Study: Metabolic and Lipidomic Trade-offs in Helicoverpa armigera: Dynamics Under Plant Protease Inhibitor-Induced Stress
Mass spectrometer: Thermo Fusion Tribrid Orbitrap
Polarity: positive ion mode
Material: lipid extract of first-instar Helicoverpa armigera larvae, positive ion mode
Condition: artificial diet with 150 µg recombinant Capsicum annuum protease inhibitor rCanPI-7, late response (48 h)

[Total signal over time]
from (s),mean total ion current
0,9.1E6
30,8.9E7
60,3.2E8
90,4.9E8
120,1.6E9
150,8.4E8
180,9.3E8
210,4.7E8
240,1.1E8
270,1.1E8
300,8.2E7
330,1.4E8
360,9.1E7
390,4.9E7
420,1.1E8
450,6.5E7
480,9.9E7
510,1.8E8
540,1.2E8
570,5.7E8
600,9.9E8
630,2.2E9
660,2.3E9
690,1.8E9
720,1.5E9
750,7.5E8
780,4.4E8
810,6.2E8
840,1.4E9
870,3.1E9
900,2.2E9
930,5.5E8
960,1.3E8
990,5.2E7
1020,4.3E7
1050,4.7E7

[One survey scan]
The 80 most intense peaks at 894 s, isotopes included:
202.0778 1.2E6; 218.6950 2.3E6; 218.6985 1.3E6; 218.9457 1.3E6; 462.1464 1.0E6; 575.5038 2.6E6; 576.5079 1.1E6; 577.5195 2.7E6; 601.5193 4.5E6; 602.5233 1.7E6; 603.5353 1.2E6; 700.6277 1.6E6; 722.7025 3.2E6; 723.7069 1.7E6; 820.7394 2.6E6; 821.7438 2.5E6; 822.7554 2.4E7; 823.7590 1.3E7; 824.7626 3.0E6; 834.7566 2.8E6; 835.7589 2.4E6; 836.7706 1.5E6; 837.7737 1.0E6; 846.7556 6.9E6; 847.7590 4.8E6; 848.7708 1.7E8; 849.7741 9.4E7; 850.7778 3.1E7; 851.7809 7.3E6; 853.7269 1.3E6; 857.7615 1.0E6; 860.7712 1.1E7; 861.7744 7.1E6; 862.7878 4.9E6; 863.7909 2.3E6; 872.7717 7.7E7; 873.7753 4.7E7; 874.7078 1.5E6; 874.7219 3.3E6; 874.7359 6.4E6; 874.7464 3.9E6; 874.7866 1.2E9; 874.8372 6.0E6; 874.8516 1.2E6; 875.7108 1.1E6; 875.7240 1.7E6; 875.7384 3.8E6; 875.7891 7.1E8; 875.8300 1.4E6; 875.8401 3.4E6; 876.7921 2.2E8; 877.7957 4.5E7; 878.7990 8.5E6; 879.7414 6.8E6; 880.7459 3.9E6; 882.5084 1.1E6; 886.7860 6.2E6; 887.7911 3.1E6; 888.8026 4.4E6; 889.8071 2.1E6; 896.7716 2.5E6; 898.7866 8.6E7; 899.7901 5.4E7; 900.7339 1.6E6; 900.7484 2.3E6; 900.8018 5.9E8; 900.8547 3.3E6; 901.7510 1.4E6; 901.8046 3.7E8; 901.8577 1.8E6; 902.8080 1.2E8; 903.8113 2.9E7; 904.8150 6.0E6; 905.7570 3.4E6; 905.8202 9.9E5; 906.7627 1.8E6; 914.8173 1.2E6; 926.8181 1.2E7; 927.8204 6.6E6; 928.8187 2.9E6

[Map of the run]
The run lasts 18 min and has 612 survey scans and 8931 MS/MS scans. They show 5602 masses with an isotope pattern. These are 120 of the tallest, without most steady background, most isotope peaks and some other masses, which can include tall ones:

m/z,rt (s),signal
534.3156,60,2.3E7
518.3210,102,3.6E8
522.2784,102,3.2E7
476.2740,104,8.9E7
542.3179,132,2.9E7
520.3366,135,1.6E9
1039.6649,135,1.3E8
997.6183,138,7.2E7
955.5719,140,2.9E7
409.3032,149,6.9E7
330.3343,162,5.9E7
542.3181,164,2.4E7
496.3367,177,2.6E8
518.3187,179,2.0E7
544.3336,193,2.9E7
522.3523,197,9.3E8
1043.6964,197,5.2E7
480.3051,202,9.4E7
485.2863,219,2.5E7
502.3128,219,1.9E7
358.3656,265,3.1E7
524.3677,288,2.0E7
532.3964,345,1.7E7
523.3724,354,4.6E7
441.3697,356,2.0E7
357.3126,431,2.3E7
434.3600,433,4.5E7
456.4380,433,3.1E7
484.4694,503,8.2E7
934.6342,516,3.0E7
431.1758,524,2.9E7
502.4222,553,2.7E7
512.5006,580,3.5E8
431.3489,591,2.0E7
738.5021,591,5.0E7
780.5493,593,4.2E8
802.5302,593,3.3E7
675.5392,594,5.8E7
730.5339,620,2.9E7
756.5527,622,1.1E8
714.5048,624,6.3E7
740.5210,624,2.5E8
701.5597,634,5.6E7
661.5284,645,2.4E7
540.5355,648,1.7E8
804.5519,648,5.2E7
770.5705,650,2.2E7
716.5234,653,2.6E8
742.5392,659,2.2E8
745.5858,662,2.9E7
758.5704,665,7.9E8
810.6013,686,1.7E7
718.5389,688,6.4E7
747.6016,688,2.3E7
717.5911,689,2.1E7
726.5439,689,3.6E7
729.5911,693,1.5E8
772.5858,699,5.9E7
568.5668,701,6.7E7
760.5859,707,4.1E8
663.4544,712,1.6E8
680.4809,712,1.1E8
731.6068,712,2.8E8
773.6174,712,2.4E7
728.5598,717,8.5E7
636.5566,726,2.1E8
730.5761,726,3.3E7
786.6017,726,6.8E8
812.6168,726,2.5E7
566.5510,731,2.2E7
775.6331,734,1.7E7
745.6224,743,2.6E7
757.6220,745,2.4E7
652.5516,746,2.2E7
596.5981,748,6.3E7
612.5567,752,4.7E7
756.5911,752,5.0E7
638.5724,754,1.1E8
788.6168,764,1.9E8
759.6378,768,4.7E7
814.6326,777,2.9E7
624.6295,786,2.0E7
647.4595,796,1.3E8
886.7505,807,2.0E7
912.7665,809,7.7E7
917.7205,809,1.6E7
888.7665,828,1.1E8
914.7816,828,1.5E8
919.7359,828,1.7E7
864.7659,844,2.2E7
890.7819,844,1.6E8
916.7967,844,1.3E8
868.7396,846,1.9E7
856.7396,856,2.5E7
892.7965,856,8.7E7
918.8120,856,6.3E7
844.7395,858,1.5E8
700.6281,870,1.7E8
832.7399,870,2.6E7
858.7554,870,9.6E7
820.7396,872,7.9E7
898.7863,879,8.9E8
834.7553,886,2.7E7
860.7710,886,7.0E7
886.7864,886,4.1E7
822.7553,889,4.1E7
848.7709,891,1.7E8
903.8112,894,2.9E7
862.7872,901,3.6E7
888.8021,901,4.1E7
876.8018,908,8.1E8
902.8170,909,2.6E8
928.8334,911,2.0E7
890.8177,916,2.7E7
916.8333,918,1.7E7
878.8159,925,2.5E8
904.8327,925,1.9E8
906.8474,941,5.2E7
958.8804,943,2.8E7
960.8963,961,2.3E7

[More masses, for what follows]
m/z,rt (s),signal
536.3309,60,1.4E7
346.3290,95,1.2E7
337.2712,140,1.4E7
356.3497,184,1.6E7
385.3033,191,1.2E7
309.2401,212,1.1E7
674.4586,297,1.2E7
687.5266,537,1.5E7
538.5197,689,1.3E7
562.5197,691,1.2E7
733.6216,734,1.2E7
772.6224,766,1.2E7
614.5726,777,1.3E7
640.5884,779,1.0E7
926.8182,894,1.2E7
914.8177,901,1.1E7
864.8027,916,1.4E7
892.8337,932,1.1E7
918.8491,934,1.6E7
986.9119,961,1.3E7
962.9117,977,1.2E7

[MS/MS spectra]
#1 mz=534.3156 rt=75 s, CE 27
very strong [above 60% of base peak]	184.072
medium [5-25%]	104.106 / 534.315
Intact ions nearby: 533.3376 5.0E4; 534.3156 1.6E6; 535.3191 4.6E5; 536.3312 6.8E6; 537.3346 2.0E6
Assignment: Probably PC 18:2, C26H48NO8P, as [M+H]+. Estimated probability 0.87.
Annotated peaks: m/z 104.106 C5H14NO+; m/z 184.072 C5H15NO4P+; m/z 534.315 C26H49NO8P+ precursor

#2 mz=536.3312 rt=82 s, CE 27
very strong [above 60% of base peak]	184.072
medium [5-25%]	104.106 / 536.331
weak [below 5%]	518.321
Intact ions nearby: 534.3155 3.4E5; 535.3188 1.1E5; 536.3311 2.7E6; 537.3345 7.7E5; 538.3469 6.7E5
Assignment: A weak lead: LPC 18:2;O, C26H50NO8P, [M+H]+. Estimated probability 0.94.
Annotated peaks: m/z 104.106 C5H14NO+; m/z 184.072 C5H15NO4P+; m/z 536.331 C26H51NO8P+ precursor

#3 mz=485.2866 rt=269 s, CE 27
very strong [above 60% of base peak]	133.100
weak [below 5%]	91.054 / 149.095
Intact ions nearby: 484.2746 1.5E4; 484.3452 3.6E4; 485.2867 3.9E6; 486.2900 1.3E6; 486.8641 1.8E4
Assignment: C29H40O6, [M+H]+: CCCc1ccc(C2OC(C(O)CO)C3OC(c4ccc(CCC)cc4)OC(CCC)C3O2)cc1 or an isomer (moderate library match).
Annotated peaks: m/z 91.054 C7H7+; m/z 133.100 C10H13+; m/z 149.095 C10H13O+

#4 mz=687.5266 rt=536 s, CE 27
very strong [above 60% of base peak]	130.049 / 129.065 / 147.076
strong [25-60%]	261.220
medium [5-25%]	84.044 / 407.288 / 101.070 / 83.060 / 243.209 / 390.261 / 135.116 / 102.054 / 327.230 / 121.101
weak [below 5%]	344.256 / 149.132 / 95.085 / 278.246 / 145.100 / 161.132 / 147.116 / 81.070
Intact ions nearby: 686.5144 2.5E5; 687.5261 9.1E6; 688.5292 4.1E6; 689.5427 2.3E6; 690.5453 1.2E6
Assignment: [M+H]+ of C41H70N2O6; a weak lead is CCCCCC=CCC=CCCCCCCCC(=O)OC(C)CCCC=CCC=CCCCCCCCC(=O)NC(CCC(N)=O)C(=O)O or something close to it. Estimated probability 0.52.
Annotated peaks: m/z 83.060 C4H7N2+; m/z 84.044 C4H6NO+; m/z 95.085 C7H11+; m/z 101.070 C4H9N2O+; m/z 102.054 C4H8NO2+; m/z 121.101 C9H13+; m/z 129.065 C5H9N2O2+; m/z 130.049 C5H8NO3+; m/z 135.116 C10H15+; m/z 147.076 C5H11N2O3+; m/z 149.132 C11H17+; m/z 243.209 C18H27+; m/z 261.220 C18H29O+; m/z 327.230 C22H31O2+; m/z 344.256 C22H34NO2+; m/z 390.261 C23H36NO4+; m/z 407.288 C23H39N2O4+
Candidates for C41H70N2O6 [M+H]+, with the chance of each: CCCCCC=CCC=CCCCCCCCC(=O)OC(C)CCCC=CCC=CCCCCCCCC(=O)NC(CCC(N)=O)C(=O)O: 29%; CCCCCC=CCC=CCCCCCCCC(=O)OC(C=CCC=CCCCCC)CCCCCCC(=O)NC(CCC(N)=O)C(=O)O (in silico): 4%; other: 67%

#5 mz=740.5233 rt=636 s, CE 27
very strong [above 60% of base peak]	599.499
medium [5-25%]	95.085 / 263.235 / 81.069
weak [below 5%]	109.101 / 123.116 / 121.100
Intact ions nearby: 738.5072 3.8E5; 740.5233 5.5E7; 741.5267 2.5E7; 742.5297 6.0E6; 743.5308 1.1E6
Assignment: Lipid: PE 36:4 (C41H74NO8P, [M+H]+). Only the total of carbons and double bonds is known.
Annotated peaks: m/z 81.069 C6H9+; m/z 95.085 C7H11+; m/z 263.235 C18H31O+; m/z 599.499 C39H67O4+

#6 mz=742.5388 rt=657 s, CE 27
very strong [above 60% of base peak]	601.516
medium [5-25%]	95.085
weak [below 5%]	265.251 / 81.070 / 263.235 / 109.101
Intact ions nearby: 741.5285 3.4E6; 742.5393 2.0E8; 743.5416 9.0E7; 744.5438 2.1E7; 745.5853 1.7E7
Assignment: Lipid: PE 36:3 (C41H76NO8P, [M+H]+).
Annotated peaks: m/z 95.085 C7H11+; m/z 265.251 C18H33O+; m/z 601.516 C39H69O4+

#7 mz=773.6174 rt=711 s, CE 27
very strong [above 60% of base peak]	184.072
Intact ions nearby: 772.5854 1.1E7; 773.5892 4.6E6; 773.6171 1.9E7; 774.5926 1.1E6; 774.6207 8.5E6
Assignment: Probably SM 38:2;O3, C43H85N2O7P, as [M+H]+. Estimated probability 0.87.
Annotated peaks: m/z 184.072 C5H15NO4P+

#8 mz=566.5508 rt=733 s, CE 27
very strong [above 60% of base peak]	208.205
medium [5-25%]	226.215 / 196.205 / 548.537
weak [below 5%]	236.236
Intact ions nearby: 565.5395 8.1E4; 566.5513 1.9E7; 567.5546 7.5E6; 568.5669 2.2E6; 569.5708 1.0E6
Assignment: A weak lead: Cer 36:1;O2, C36H71NO3, [M+H]+. Estimated probability 0.64.
Annotated peaks: m/z 196.205 C13H26N+; m/z 208.205 C14H26N+; m/z 226.215 C14H28NO+; m/z 236.236 C16H30N+; m/z 548.537 C36H70NO2+ (loss of H2O)

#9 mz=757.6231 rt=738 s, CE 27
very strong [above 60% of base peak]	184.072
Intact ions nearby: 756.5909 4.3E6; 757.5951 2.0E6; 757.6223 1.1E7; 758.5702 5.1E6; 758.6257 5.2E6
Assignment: Lipid SM 38:2;O2 (C43H85N2O6P, [M+H]+); chains and positions are not fixed. Estimated probability 1.00.
Annotated peaks: m/z 184.072 C5H15NO4P+

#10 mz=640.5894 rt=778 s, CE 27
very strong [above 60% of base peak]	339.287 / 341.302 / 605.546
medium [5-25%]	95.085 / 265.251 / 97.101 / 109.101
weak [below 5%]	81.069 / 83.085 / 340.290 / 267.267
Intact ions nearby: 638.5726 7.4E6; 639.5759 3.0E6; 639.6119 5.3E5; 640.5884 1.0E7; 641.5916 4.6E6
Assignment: diacylglycerol; DG 18:0_18:1; C39H74O5; [M+NH4]+.
Annotated peaks: m/z 95.085 C7H11+; m/z 97.101 C7H13+; m/z 109.101 C8H13+; m/z 265.251 C18H33O+; m/z 339.287 C21H39O3+; m/z 341.302 C21H41O3+; m/z 605.546 C39H73O4+ (loss of H2O + NH3)

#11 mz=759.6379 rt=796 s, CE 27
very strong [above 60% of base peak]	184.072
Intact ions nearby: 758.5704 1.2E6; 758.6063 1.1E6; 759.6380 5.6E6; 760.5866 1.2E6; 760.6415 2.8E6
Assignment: Lipid SM 38:1;O2 (C43H87N2O6P, [M+H]+); chains and positions are not fixed. Estimated probability 1.00.
Annotated peaks: m/z 184.072 C5H15NO4P+

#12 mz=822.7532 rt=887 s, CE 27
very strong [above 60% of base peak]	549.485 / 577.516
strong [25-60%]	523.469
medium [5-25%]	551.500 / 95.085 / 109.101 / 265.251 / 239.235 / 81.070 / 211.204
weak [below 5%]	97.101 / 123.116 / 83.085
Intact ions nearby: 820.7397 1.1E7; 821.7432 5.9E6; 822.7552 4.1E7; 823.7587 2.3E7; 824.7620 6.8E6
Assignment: triacylglycerol; TG 48:1; C51H96O6; [M+NH4]+.
Annotated peaks: m/z 81.070 C6H9+; m/z 83.085 C6H11+; m/z 95.085 C7H11+; m/z 97.101 C7H13+; m/z 109.101 C8H13+; m/z 123.116 C9H15+; m/z 211.204 C14H27O+; m/z 239.235 C16H31O+; m/z 265.251 C18H33O+; m/z 523.469 C33H63O4+; m/z 549.485 C35H65O4+; m/z 551.500 C35H67O4+; m/z 577.516 C37H69O4+

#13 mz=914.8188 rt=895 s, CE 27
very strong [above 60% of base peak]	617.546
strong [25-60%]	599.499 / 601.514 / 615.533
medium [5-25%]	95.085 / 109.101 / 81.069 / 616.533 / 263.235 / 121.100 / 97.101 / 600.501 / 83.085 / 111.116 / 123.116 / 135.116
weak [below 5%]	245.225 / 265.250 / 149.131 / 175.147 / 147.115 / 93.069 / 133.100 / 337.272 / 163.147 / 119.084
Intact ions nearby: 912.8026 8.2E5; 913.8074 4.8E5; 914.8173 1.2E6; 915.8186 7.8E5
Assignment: Lipid: TG 55:4 (C58H104O6, [M+NH4]+).
Annotated peaks: m/z 81.069 C6H9+; m/z 83.085 C6H11+; m/z 95.085 C7H11+; m/z 97.101 C7H13+; m/z 109.101 C8H13+; m/z 111.116 C8H15+; m/z 121.100 C9H13+; m/z 123.116 C9H15+; m/z 135.116 C10H15+; m/z 245.225 C18H29+; m/z 263.235 C18H31O+; m/z 599.499 C39H67O4+; m/z 601.514 C39H69O4+; m/z 615.533 C40H71O4+; m/z 617.546 C40H73O4+

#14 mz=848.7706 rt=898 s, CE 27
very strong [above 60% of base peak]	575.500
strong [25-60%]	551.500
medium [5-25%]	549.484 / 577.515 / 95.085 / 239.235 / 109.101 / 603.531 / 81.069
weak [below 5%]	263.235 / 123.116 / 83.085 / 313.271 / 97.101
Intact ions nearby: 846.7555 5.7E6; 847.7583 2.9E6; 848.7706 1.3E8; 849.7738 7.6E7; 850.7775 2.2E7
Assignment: triacylglycerol; TG 50:2; C53H98O6; [M+NH4]+. Only the total of carbons and double bonds is known.
Annotated peaks: m/z 81.069 C6H9+; m/z 95.085 C7H11+; m/z 109.101 C8H13+; m/z 123.116 C9H15+; m/z 239.235 C16H31O+; m/z 263.235 C18H31O+; m/z 549.484 C35H65O4+; m/z 551.500 C35H67O4+; m/z 575.500 C37H67O4+; m/z 577.515 C37H69O4+; m/z 603.531 C39H71O4+

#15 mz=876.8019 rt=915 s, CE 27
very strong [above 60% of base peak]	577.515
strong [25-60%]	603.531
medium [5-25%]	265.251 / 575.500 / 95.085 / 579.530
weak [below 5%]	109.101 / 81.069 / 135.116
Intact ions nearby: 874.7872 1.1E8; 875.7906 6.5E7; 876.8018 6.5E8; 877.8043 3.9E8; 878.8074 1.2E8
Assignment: Lipid: TG 52:2 (C55H102O6, [M+NH4]+). Only the total of carbons and double bonds is known.
Annotated peaks: m/z 95.085 C7H11+; m/z 109.101 C8H13+; m/z 265.251 C18H33O+; m/z 575.500 C37H67O4+; m/z 577.515 C37H69O4+; m/z 579.530 C37H71O4+; m/z 603.531 C39H71O4+

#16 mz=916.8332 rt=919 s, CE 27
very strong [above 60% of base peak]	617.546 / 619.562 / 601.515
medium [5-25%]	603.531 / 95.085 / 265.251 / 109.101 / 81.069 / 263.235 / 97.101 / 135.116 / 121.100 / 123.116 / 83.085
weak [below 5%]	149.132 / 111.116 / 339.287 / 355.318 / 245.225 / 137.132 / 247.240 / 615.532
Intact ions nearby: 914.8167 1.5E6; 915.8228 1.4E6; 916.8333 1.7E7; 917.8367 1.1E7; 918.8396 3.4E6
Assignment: [M+NH4]+ of TG 55:3, C58H106O6 (rule-based lipid annotation).
Annotated peaks: m/z 81.069 C6H9+; m/z 83.085 C6H11+; m/z 95.085 C7H11+; m/z 97.101 C7H13+; m/z 109.101 C8H13+; m/z 121.100 C9H13+; m/z 123.116 C9H15+; m/z 135.116 C10H15+; m/z 149.132 C11H17+; m/z 263.235 C18H31O+; m/z 265.251 C18H33O+; m/z 601.515 C39H69O4+; m/z 603.531 C39H71O4+; m/z 617.546 C40H73O4+; m/z 619.562 C40H75O4+

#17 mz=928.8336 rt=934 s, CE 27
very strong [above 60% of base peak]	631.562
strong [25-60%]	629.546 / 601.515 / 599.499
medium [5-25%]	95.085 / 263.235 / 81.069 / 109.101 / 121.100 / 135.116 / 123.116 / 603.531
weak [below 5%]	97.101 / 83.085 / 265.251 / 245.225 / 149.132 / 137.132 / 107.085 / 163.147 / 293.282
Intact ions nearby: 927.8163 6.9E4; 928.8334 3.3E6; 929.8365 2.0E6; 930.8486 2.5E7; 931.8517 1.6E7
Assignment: Level 3: TG 56:4 | C59H106O6 | [M+NH4]+.
Annotated peaks: m/z 81.069 C6H9+; m/z 83.085 C6H11+; m/z 95.085 C7H11+; m/z 97.101 C7H13+; m/z 109.101 C8H13+; m/z 121.100 C9H13+; m/z 123.116 C9H15+; m/z 135.116 C10H15+; m/z 263.235 C18H31O+; m/z 599.499 C39H67O4+; m/z 601.515 C39H69O4+; m/z 603.531 C39H71O4+; m/z 629.546 C41H73O4+; m/z 631.562 C41H75O4+

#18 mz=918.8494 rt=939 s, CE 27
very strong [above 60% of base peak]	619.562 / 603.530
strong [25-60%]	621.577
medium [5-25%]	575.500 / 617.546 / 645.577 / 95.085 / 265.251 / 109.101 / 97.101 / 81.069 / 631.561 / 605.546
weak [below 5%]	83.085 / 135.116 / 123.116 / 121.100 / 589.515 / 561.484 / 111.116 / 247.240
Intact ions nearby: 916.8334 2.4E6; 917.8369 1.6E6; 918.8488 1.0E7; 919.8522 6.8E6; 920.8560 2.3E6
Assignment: Lipid: TG 55:2 (C58H108O6, [M+NH4]+). Sum composition; the individual chains are not resolved.
Annotated peaks: m/z 81.069 C6H9+; m/z 83.085 C6H11+; m/z 95.085 C7H11+; m/z 97.101 C7H13+; m/z 109.101 C8H13+; m/z 121.100 C9H13+; m/z 123.116 C9H15+; m/z 135.116 C10H15+; m/z 265.251 C18H33O+; m/z 575.500 C37H67O4+; m/z 589.515 C38H69O4+; m/z 603.530 C39H71O4+; m/z 605.546 C39H73O4+; m/z 617.546 C40H73O4+; m/z 619.562 C40H75O4+; m/z 621.577 C40H77O4+; m/z 631.561 C41H75O4+; m/z 645.577 C42H77O4+

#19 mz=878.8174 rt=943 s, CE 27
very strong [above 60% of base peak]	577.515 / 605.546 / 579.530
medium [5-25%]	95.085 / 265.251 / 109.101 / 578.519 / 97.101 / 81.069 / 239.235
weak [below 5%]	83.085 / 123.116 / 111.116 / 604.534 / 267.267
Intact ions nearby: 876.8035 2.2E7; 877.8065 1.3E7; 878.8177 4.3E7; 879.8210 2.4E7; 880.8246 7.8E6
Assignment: Level 3: TG 52:1 | C55H104O6 | [M+NH4]+. Only the total of carbons and double bonds is known.
Annotated peaks: m/z 81.069 C6H9+; m/z 83.085 C6H11+; m/z 95.085 C7H11+; m/z 97.101 C7H13+; m/z 109.101 C8H13+; m/z 123.116 C9H15+; m/z 239.235 C16H31O+; m/z 265.251 C18H33O+; m/z 577.515 C37H69O4+; m/z 579.530 C37H71O4+; m/z 605.546 C39H73O4+

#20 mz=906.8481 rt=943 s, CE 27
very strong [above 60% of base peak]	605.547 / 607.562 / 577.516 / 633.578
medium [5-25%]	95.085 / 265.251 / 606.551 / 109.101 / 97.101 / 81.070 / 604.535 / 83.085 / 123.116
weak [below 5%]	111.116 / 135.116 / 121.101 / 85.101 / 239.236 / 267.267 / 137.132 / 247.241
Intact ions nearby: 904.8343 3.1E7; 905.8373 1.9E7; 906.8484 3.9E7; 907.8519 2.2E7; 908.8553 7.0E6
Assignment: [M+NH4]+ of TG 54:1, C57H108O6 (rule-based lipid annotation).
Annotated peaks: m/z 81.070 C6H9+; m/z 83.085 C6H11+; m/z 95.085 C7H11+; m/z 97.101 C7H13+; m/z 109.101 C8H13+; m/z 111.116 C8H15+; m/z 121.101 C9H13+; m/z 123.116 C9H15+; m/z 135.116 C10H15+; m/z 265.251 C18H33O+; m/z 577.516 C37H69O4+; m/z 605.547 C39H73O4+; m/z 607.562 C39H75O4+; m/z 633.578 C41H77O4+

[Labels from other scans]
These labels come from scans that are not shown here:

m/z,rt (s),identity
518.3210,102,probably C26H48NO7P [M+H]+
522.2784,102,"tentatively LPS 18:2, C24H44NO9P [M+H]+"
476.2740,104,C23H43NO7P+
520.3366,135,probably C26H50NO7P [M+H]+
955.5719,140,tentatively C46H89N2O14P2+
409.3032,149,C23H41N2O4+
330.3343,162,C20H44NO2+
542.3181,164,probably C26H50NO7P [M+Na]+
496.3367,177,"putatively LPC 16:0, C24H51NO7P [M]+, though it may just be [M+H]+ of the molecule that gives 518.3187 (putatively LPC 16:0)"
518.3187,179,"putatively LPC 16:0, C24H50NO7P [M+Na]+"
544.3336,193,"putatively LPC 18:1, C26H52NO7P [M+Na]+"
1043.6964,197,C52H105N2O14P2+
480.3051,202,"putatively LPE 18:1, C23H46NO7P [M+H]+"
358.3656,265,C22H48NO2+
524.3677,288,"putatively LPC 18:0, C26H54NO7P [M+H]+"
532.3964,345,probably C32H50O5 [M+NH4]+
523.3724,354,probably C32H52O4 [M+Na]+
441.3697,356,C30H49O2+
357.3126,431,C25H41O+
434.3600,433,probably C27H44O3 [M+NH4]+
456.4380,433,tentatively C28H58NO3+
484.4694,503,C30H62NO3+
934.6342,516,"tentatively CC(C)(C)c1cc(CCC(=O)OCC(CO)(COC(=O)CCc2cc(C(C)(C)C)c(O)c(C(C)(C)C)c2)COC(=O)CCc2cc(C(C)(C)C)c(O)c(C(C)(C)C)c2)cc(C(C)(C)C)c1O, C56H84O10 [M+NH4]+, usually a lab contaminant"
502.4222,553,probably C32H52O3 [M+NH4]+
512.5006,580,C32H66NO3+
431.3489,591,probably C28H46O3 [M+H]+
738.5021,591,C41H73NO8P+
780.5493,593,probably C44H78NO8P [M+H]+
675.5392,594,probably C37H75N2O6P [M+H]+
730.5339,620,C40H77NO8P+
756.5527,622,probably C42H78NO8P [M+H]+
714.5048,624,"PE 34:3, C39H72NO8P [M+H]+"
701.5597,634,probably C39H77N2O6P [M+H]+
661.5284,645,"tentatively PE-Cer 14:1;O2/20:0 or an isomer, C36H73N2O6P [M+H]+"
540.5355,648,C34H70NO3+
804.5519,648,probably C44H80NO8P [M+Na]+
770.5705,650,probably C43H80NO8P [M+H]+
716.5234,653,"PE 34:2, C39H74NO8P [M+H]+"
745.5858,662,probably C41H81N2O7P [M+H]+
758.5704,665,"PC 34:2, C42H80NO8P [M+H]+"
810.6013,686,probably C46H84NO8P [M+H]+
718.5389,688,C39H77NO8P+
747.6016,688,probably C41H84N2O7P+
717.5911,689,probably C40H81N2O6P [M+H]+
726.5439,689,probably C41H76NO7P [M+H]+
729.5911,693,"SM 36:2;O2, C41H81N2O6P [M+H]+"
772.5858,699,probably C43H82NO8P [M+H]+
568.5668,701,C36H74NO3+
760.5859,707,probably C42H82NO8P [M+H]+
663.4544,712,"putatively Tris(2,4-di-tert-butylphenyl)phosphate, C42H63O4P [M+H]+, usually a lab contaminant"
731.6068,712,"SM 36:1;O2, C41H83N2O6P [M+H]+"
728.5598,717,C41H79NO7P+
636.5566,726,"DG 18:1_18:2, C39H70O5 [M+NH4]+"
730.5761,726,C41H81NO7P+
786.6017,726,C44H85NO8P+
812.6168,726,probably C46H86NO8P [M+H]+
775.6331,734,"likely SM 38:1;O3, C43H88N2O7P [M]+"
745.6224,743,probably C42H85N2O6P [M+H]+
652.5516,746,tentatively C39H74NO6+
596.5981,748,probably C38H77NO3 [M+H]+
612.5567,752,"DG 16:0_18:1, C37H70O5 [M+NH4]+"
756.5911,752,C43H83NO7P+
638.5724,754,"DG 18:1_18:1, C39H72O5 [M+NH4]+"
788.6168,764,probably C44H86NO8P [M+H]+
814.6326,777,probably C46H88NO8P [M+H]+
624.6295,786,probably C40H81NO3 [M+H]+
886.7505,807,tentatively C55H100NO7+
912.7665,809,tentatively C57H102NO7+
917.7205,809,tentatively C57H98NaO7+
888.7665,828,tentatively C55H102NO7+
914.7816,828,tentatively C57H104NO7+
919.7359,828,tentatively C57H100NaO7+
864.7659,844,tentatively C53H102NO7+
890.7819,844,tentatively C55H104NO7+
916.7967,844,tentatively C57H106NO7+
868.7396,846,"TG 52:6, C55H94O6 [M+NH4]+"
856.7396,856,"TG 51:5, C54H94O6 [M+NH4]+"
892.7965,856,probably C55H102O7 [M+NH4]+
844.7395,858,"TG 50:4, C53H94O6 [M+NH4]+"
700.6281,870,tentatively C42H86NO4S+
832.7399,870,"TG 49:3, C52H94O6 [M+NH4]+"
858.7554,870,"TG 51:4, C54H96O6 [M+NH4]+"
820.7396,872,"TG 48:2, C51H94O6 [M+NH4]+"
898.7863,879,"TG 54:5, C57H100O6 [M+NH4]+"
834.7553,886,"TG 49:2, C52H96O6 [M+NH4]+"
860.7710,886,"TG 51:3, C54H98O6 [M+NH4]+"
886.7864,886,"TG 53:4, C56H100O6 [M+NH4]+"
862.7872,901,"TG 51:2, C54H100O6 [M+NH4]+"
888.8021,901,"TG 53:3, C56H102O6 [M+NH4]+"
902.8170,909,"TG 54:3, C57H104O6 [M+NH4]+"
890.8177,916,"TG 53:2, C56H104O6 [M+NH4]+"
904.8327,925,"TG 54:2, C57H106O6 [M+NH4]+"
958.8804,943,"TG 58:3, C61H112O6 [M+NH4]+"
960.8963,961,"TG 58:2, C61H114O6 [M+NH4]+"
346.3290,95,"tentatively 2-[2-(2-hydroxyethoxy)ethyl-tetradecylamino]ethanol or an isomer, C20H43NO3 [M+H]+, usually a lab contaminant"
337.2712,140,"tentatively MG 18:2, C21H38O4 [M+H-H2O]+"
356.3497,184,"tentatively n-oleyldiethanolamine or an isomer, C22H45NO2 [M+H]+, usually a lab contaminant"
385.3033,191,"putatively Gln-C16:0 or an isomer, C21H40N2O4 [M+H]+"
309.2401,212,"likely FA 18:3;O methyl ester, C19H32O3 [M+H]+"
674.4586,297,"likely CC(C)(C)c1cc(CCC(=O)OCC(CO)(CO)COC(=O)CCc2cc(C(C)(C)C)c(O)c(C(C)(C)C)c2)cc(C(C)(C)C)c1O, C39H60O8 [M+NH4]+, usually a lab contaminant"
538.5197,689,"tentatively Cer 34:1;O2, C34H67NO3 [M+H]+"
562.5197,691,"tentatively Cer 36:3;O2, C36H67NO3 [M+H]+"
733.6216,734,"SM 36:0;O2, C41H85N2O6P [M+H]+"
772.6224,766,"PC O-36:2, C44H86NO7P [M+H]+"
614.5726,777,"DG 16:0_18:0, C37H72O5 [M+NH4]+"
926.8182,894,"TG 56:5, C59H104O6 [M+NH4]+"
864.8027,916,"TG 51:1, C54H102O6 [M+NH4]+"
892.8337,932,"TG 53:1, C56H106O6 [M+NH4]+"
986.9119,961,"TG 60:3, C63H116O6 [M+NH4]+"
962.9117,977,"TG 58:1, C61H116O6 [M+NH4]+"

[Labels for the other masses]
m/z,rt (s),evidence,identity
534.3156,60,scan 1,"likely PC 18:2, C26H48NO8P [M+H]+"
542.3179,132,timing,probably [M+Na]+ of the molecule that gives 520.3366 (C26H50NO7P)
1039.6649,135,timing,probably [2M+H]+ of the molecule that gives 520.3366 (C26H50NO7P)
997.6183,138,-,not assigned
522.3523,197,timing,probably [M+H]+ of the molecule that gives 544.3336 (putatively LPC 18:1)
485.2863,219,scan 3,"tentatively CCCc1ccc(C2OC(C(O)CO)C3OC(c4ccc(CCC)cc4)OC(CCC)C3O2)cc1 or an isomer, C29H40O6 [M+H]+"
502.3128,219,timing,probably [M+NH4]+ of the molecule that gives 485.2863 (C29H40O6)
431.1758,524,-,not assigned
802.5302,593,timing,probably [M+Na]+ of the molecule that gives 780.5493 (C44H78NO8P)
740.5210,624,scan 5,"PE 36:4, C41H74NO8P [M+H]+"
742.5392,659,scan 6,"PE 36:3, C41H76NO8P [M+H]+"
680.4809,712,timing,"probably [M+NH4]+ of the molecule that gives 663.4544 (putatively Tris(2,4-di-tert-butylphenyl)phosphate), usually a lab contaminant"
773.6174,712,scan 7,"likely SM 38:2;O3, C43H85N2O7P [M+H]+"
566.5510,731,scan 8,"tentatively Cer 36:1;O2, C36H71NO3 [M+H]+"
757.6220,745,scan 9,"SM 38:2;O2, C43H85N2O6P [M+H]+"
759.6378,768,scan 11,"SM 38:1;O2, C43H87N2O6P [M+H]+"
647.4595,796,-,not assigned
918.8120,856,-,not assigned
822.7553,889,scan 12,"TG 48:1, C51H96O6 [M+NH4]+"
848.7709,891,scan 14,"TG 50:2, C53H98O6 [M+NH4]+"
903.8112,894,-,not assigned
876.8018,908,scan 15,"TG 52:2, C55H102O6 [M+NH4]+"
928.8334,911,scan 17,"TG 56:4, C59H106O6 [M+NH4]+"
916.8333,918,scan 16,"TG 55:3, C58H106O6 [M+NH4]+"
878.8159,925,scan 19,"TG 52:1, C55H104O6 [M+NH4]+"
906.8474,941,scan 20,"TG 54:1, C57H108O6 [M+NH4]+"
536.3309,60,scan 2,"tentatively LPC 18:2;O, C26H50NO8P [M+H]+"
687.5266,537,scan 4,"tentatively CCCCCC=CCC=CCCCCCCCC(=O)OC(C)CCCC=CCC=CCCCCCCCC(=O)NC(CCC(N)=O)C(=O)O or an isomer, C41H70N2O6 [M+H]+"
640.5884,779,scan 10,"DG 18:0_18:1, C39H74O5 [M+NH4]+"
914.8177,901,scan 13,"TG 55:4, C58H104O6 [M+NH4]+"
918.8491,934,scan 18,"TG 55:2, C58H108O6 [M+NH4]+"

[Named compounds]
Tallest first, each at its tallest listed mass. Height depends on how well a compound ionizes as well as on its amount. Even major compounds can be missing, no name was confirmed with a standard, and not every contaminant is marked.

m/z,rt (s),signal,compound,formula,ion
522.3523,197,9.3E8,putatively LPC 18:1,C26H52NO7P,probably [M+H]+
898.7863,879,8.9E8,TG 54:5,C57H100O6,[M+NH4]+
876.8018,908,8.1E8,TG 52:2,C55H102O6,[M+NH4]+
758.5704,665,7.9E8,PC 34:2,C42H80NO8P,[M+H]+
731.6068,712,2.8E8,SM 36:1;O2,C41H83N2O6P,[M+H]+
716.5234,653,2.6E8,PE 34:2,C39H74NO8P,[M+H]+
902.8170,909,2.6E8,TG 54:3,C57H104O6,[M+NH4]+
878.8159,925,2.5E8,TG 52:1,C55H104O6,[M+NH4]+
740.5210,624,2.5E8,PE 36:4,C41H74NO8P,[M+H]+
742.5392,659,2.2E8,PE 36:3,C41H76NO8P,[M+H]+
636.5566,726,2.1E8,DG 18:1_18:2,C39H70O5,[M+NH4]+
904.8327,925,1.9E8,TG 54:2,C57H106O6,[M+NH4]+
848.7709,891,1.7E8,TG 50:2,C53H98O6,[M+NH4]+
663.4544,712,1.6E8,"putatively Tris(2,4-di-tert-butylphenyl)phosphate, usually a lab contaminant",C42H63O4P,[M+H]+
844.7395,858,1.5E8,TG 50:4,C53H94O6,[M+NH4]+
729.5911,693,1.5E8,SM 36:2;O2,C41H81N2O6P,[M+H]+
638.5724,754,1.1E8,DG 18:1_18:1,C39H72O5,[M+NH4]+
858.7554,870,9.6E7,TG 51:4,C54H96O6,[M+NH4]+
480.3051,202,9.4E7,putatively LPE 18:1,C23H46NO7P,[M+H]+
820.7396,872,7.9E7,TG 48:2,C51H94O6,[M+NH4]+
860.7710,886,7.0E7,TG 51:3,C54H98O6,[M+NH4]+
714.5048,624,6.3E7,PE 34:3,C39H72NO8P,[M+H]+
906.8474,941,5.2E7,TG 54:1,C57H108O6,[M+NH4]+
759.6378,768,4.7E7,SM 38:1;O2,C43H87N2O6P,[M+H]+
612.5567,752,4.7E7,DG 16:0_18:1,C37H70O5,[M+NH4]+
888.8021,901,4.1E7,TG 53:3,C56H102O6,[M+NH4]+
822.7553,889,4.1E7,TG 48:1,C51H96O6,[M+NH4]+
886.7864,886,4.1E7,TG 53:4,C56H100O6,[M+NH4]+
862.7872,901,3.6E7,TG 51:2,C54H100O6,[M+NH4]+
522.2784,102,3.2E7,tentatively LPS 18:2,C24H44NO9P,[M+H]+
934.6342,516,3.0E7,"tentatively CC(C)(C)c1cc(CCC(=O)OCC(CO)(COC(=O)CCc2cc(C(C)(C)C)c(O)c(C(C)(C)C)c2)COC(=O)CCc2cc(C(C)(C)C)c(O)c(C(C)(C)C)c2)cc(C(C)(C)C)c1O, usually a lab contaminant",C56H84O10,[M+NH4]+
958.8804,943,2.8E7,TG 58:3,C61H112O6,[M+NH4]+
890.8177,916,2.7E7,TG 53:2,C56H104O6,[M+NH4]+
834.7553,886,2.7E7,TG 49:2,C52H96O6,[M+NH4]+
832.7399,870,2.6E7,TG 49:3,C52H94O6,[M+NH4]+
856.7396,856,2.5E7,TG 51:5,C54H94O6,[M+NH4]+
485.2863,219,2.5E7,tentatively CCCc1ccc(C2OC(C(O)CO)C3OC(c4ccc(CCC)cc4)OC(CCC)C3O2)cc1 or an isomer,C29H40O6,[M+H]+
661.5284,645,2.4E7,tentatively PE-Cer 14:1;O2/20:0 or an isomer,C36H73N2O6P,[M+H]+
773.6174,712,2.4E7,likely SM 38:2;O3,C43H85N2O7P,[M+H]+
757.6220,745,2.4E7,SM 38:2;O2,C43H85N2O6P,[M+H]+
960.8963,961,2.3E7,TG 58:2,C61H114O6,[M+NH4]+
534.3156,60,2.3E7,likely PC 18:2,C26H48NO8P,[M+H]+
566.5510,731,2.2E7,tentatively Cer 36:1;O2,C36H71NO3,[M+H]+
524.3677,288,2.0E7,putatively LPC 18:0,C26H54NO7P,[M+H]+
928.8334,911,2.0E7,TG 56:4,C59H106O6,[M+NH4]+
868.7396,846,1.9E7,TG 52:6,C55H94O6,[M+NH4]+
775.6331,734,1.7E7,likely SM 38:1;O3,C43H88N2O7P,[M]+
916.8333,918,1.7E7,TG 55:3,C58H106O6,[M+NH4]+
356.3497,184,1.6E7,"tentatively n-oleyldiethanolamine or an isomer, usually a lab contaminant",C22H45NO2,[M+H]+
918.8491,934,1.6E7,TG 55:2,C58H108O6,[M+NH4]+
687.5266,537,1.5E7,tentatively CCCCCC=CCC=CCCCCCCCC(=O)OC(C)CCCC=CCC=CCCCCCCCC(=O)NC(CCC(N)=O)C(=O)O or an isomer,C41H70N2O6,[M+H]+
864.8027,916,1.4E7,TG 51:1,C54H102O6,[M+NH4]+
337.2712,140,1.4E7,tentatively MG 18:2,C21H38O4,[M+H-H2O]+
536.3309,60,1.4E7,tentatively LPC 18:2;O,C26H50NO8P,[M+H]+
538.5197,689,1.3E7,tentatively Cer 34:1;O2,C34H67NO3,[M+H]+
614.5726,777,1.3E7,DG 16:0_18:0,C37H72O5,[M+NH4]+
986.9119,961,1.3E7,TG 60:3,C63H116O6,[M+NH4]+
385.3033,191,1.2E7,putatively Gln-C16:0 or an isomer,C21H40N2O4,[M+H]+
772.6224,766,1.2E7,PC O-36:2,C44H86NO7P,[M+H]+
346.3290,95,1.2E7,"tentatively 2-[2-(2-hydroxyethoxy)ethyl-tetradecylamino]ethanol or an isomer, usually a lab contaminant",C20H43NO3,[M+H]+
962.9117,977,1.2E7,TG 58:1,C61H116O6,[M+NH4]+
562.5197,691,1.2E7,tentatively Cer 36:3;O2,C36H67NO3,[M+H]+
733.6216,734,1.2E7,SM 36:0;O2,C41H85N2O6P,[M+H]+
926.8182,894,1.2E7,TG 56:5,C59H104O6,[M+NH4]+
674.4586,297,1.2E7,"likely CC(C)(C)c1cc(CCC(=O)OCC(CO)(CO)COC(=O)CCc2cc(C(C)(C)C)c(O)c(C(C)(C)C)c2)cc(C(C)(C)C)c1O, usually a lab contaminant",C39H60O8,[M+NH4]+
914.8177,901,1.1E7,TG 55:4,C58H104O6,[M+NH4]+
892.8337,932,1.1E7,TG 53:1,C56H106O6,[M+NH4]+
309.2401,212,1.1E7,likely FA 18:3;O methyl ester,C19H32O3,[M+H]+
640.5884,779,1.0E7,DG 18:0_18:1,C39H74O5,[M+NH4]+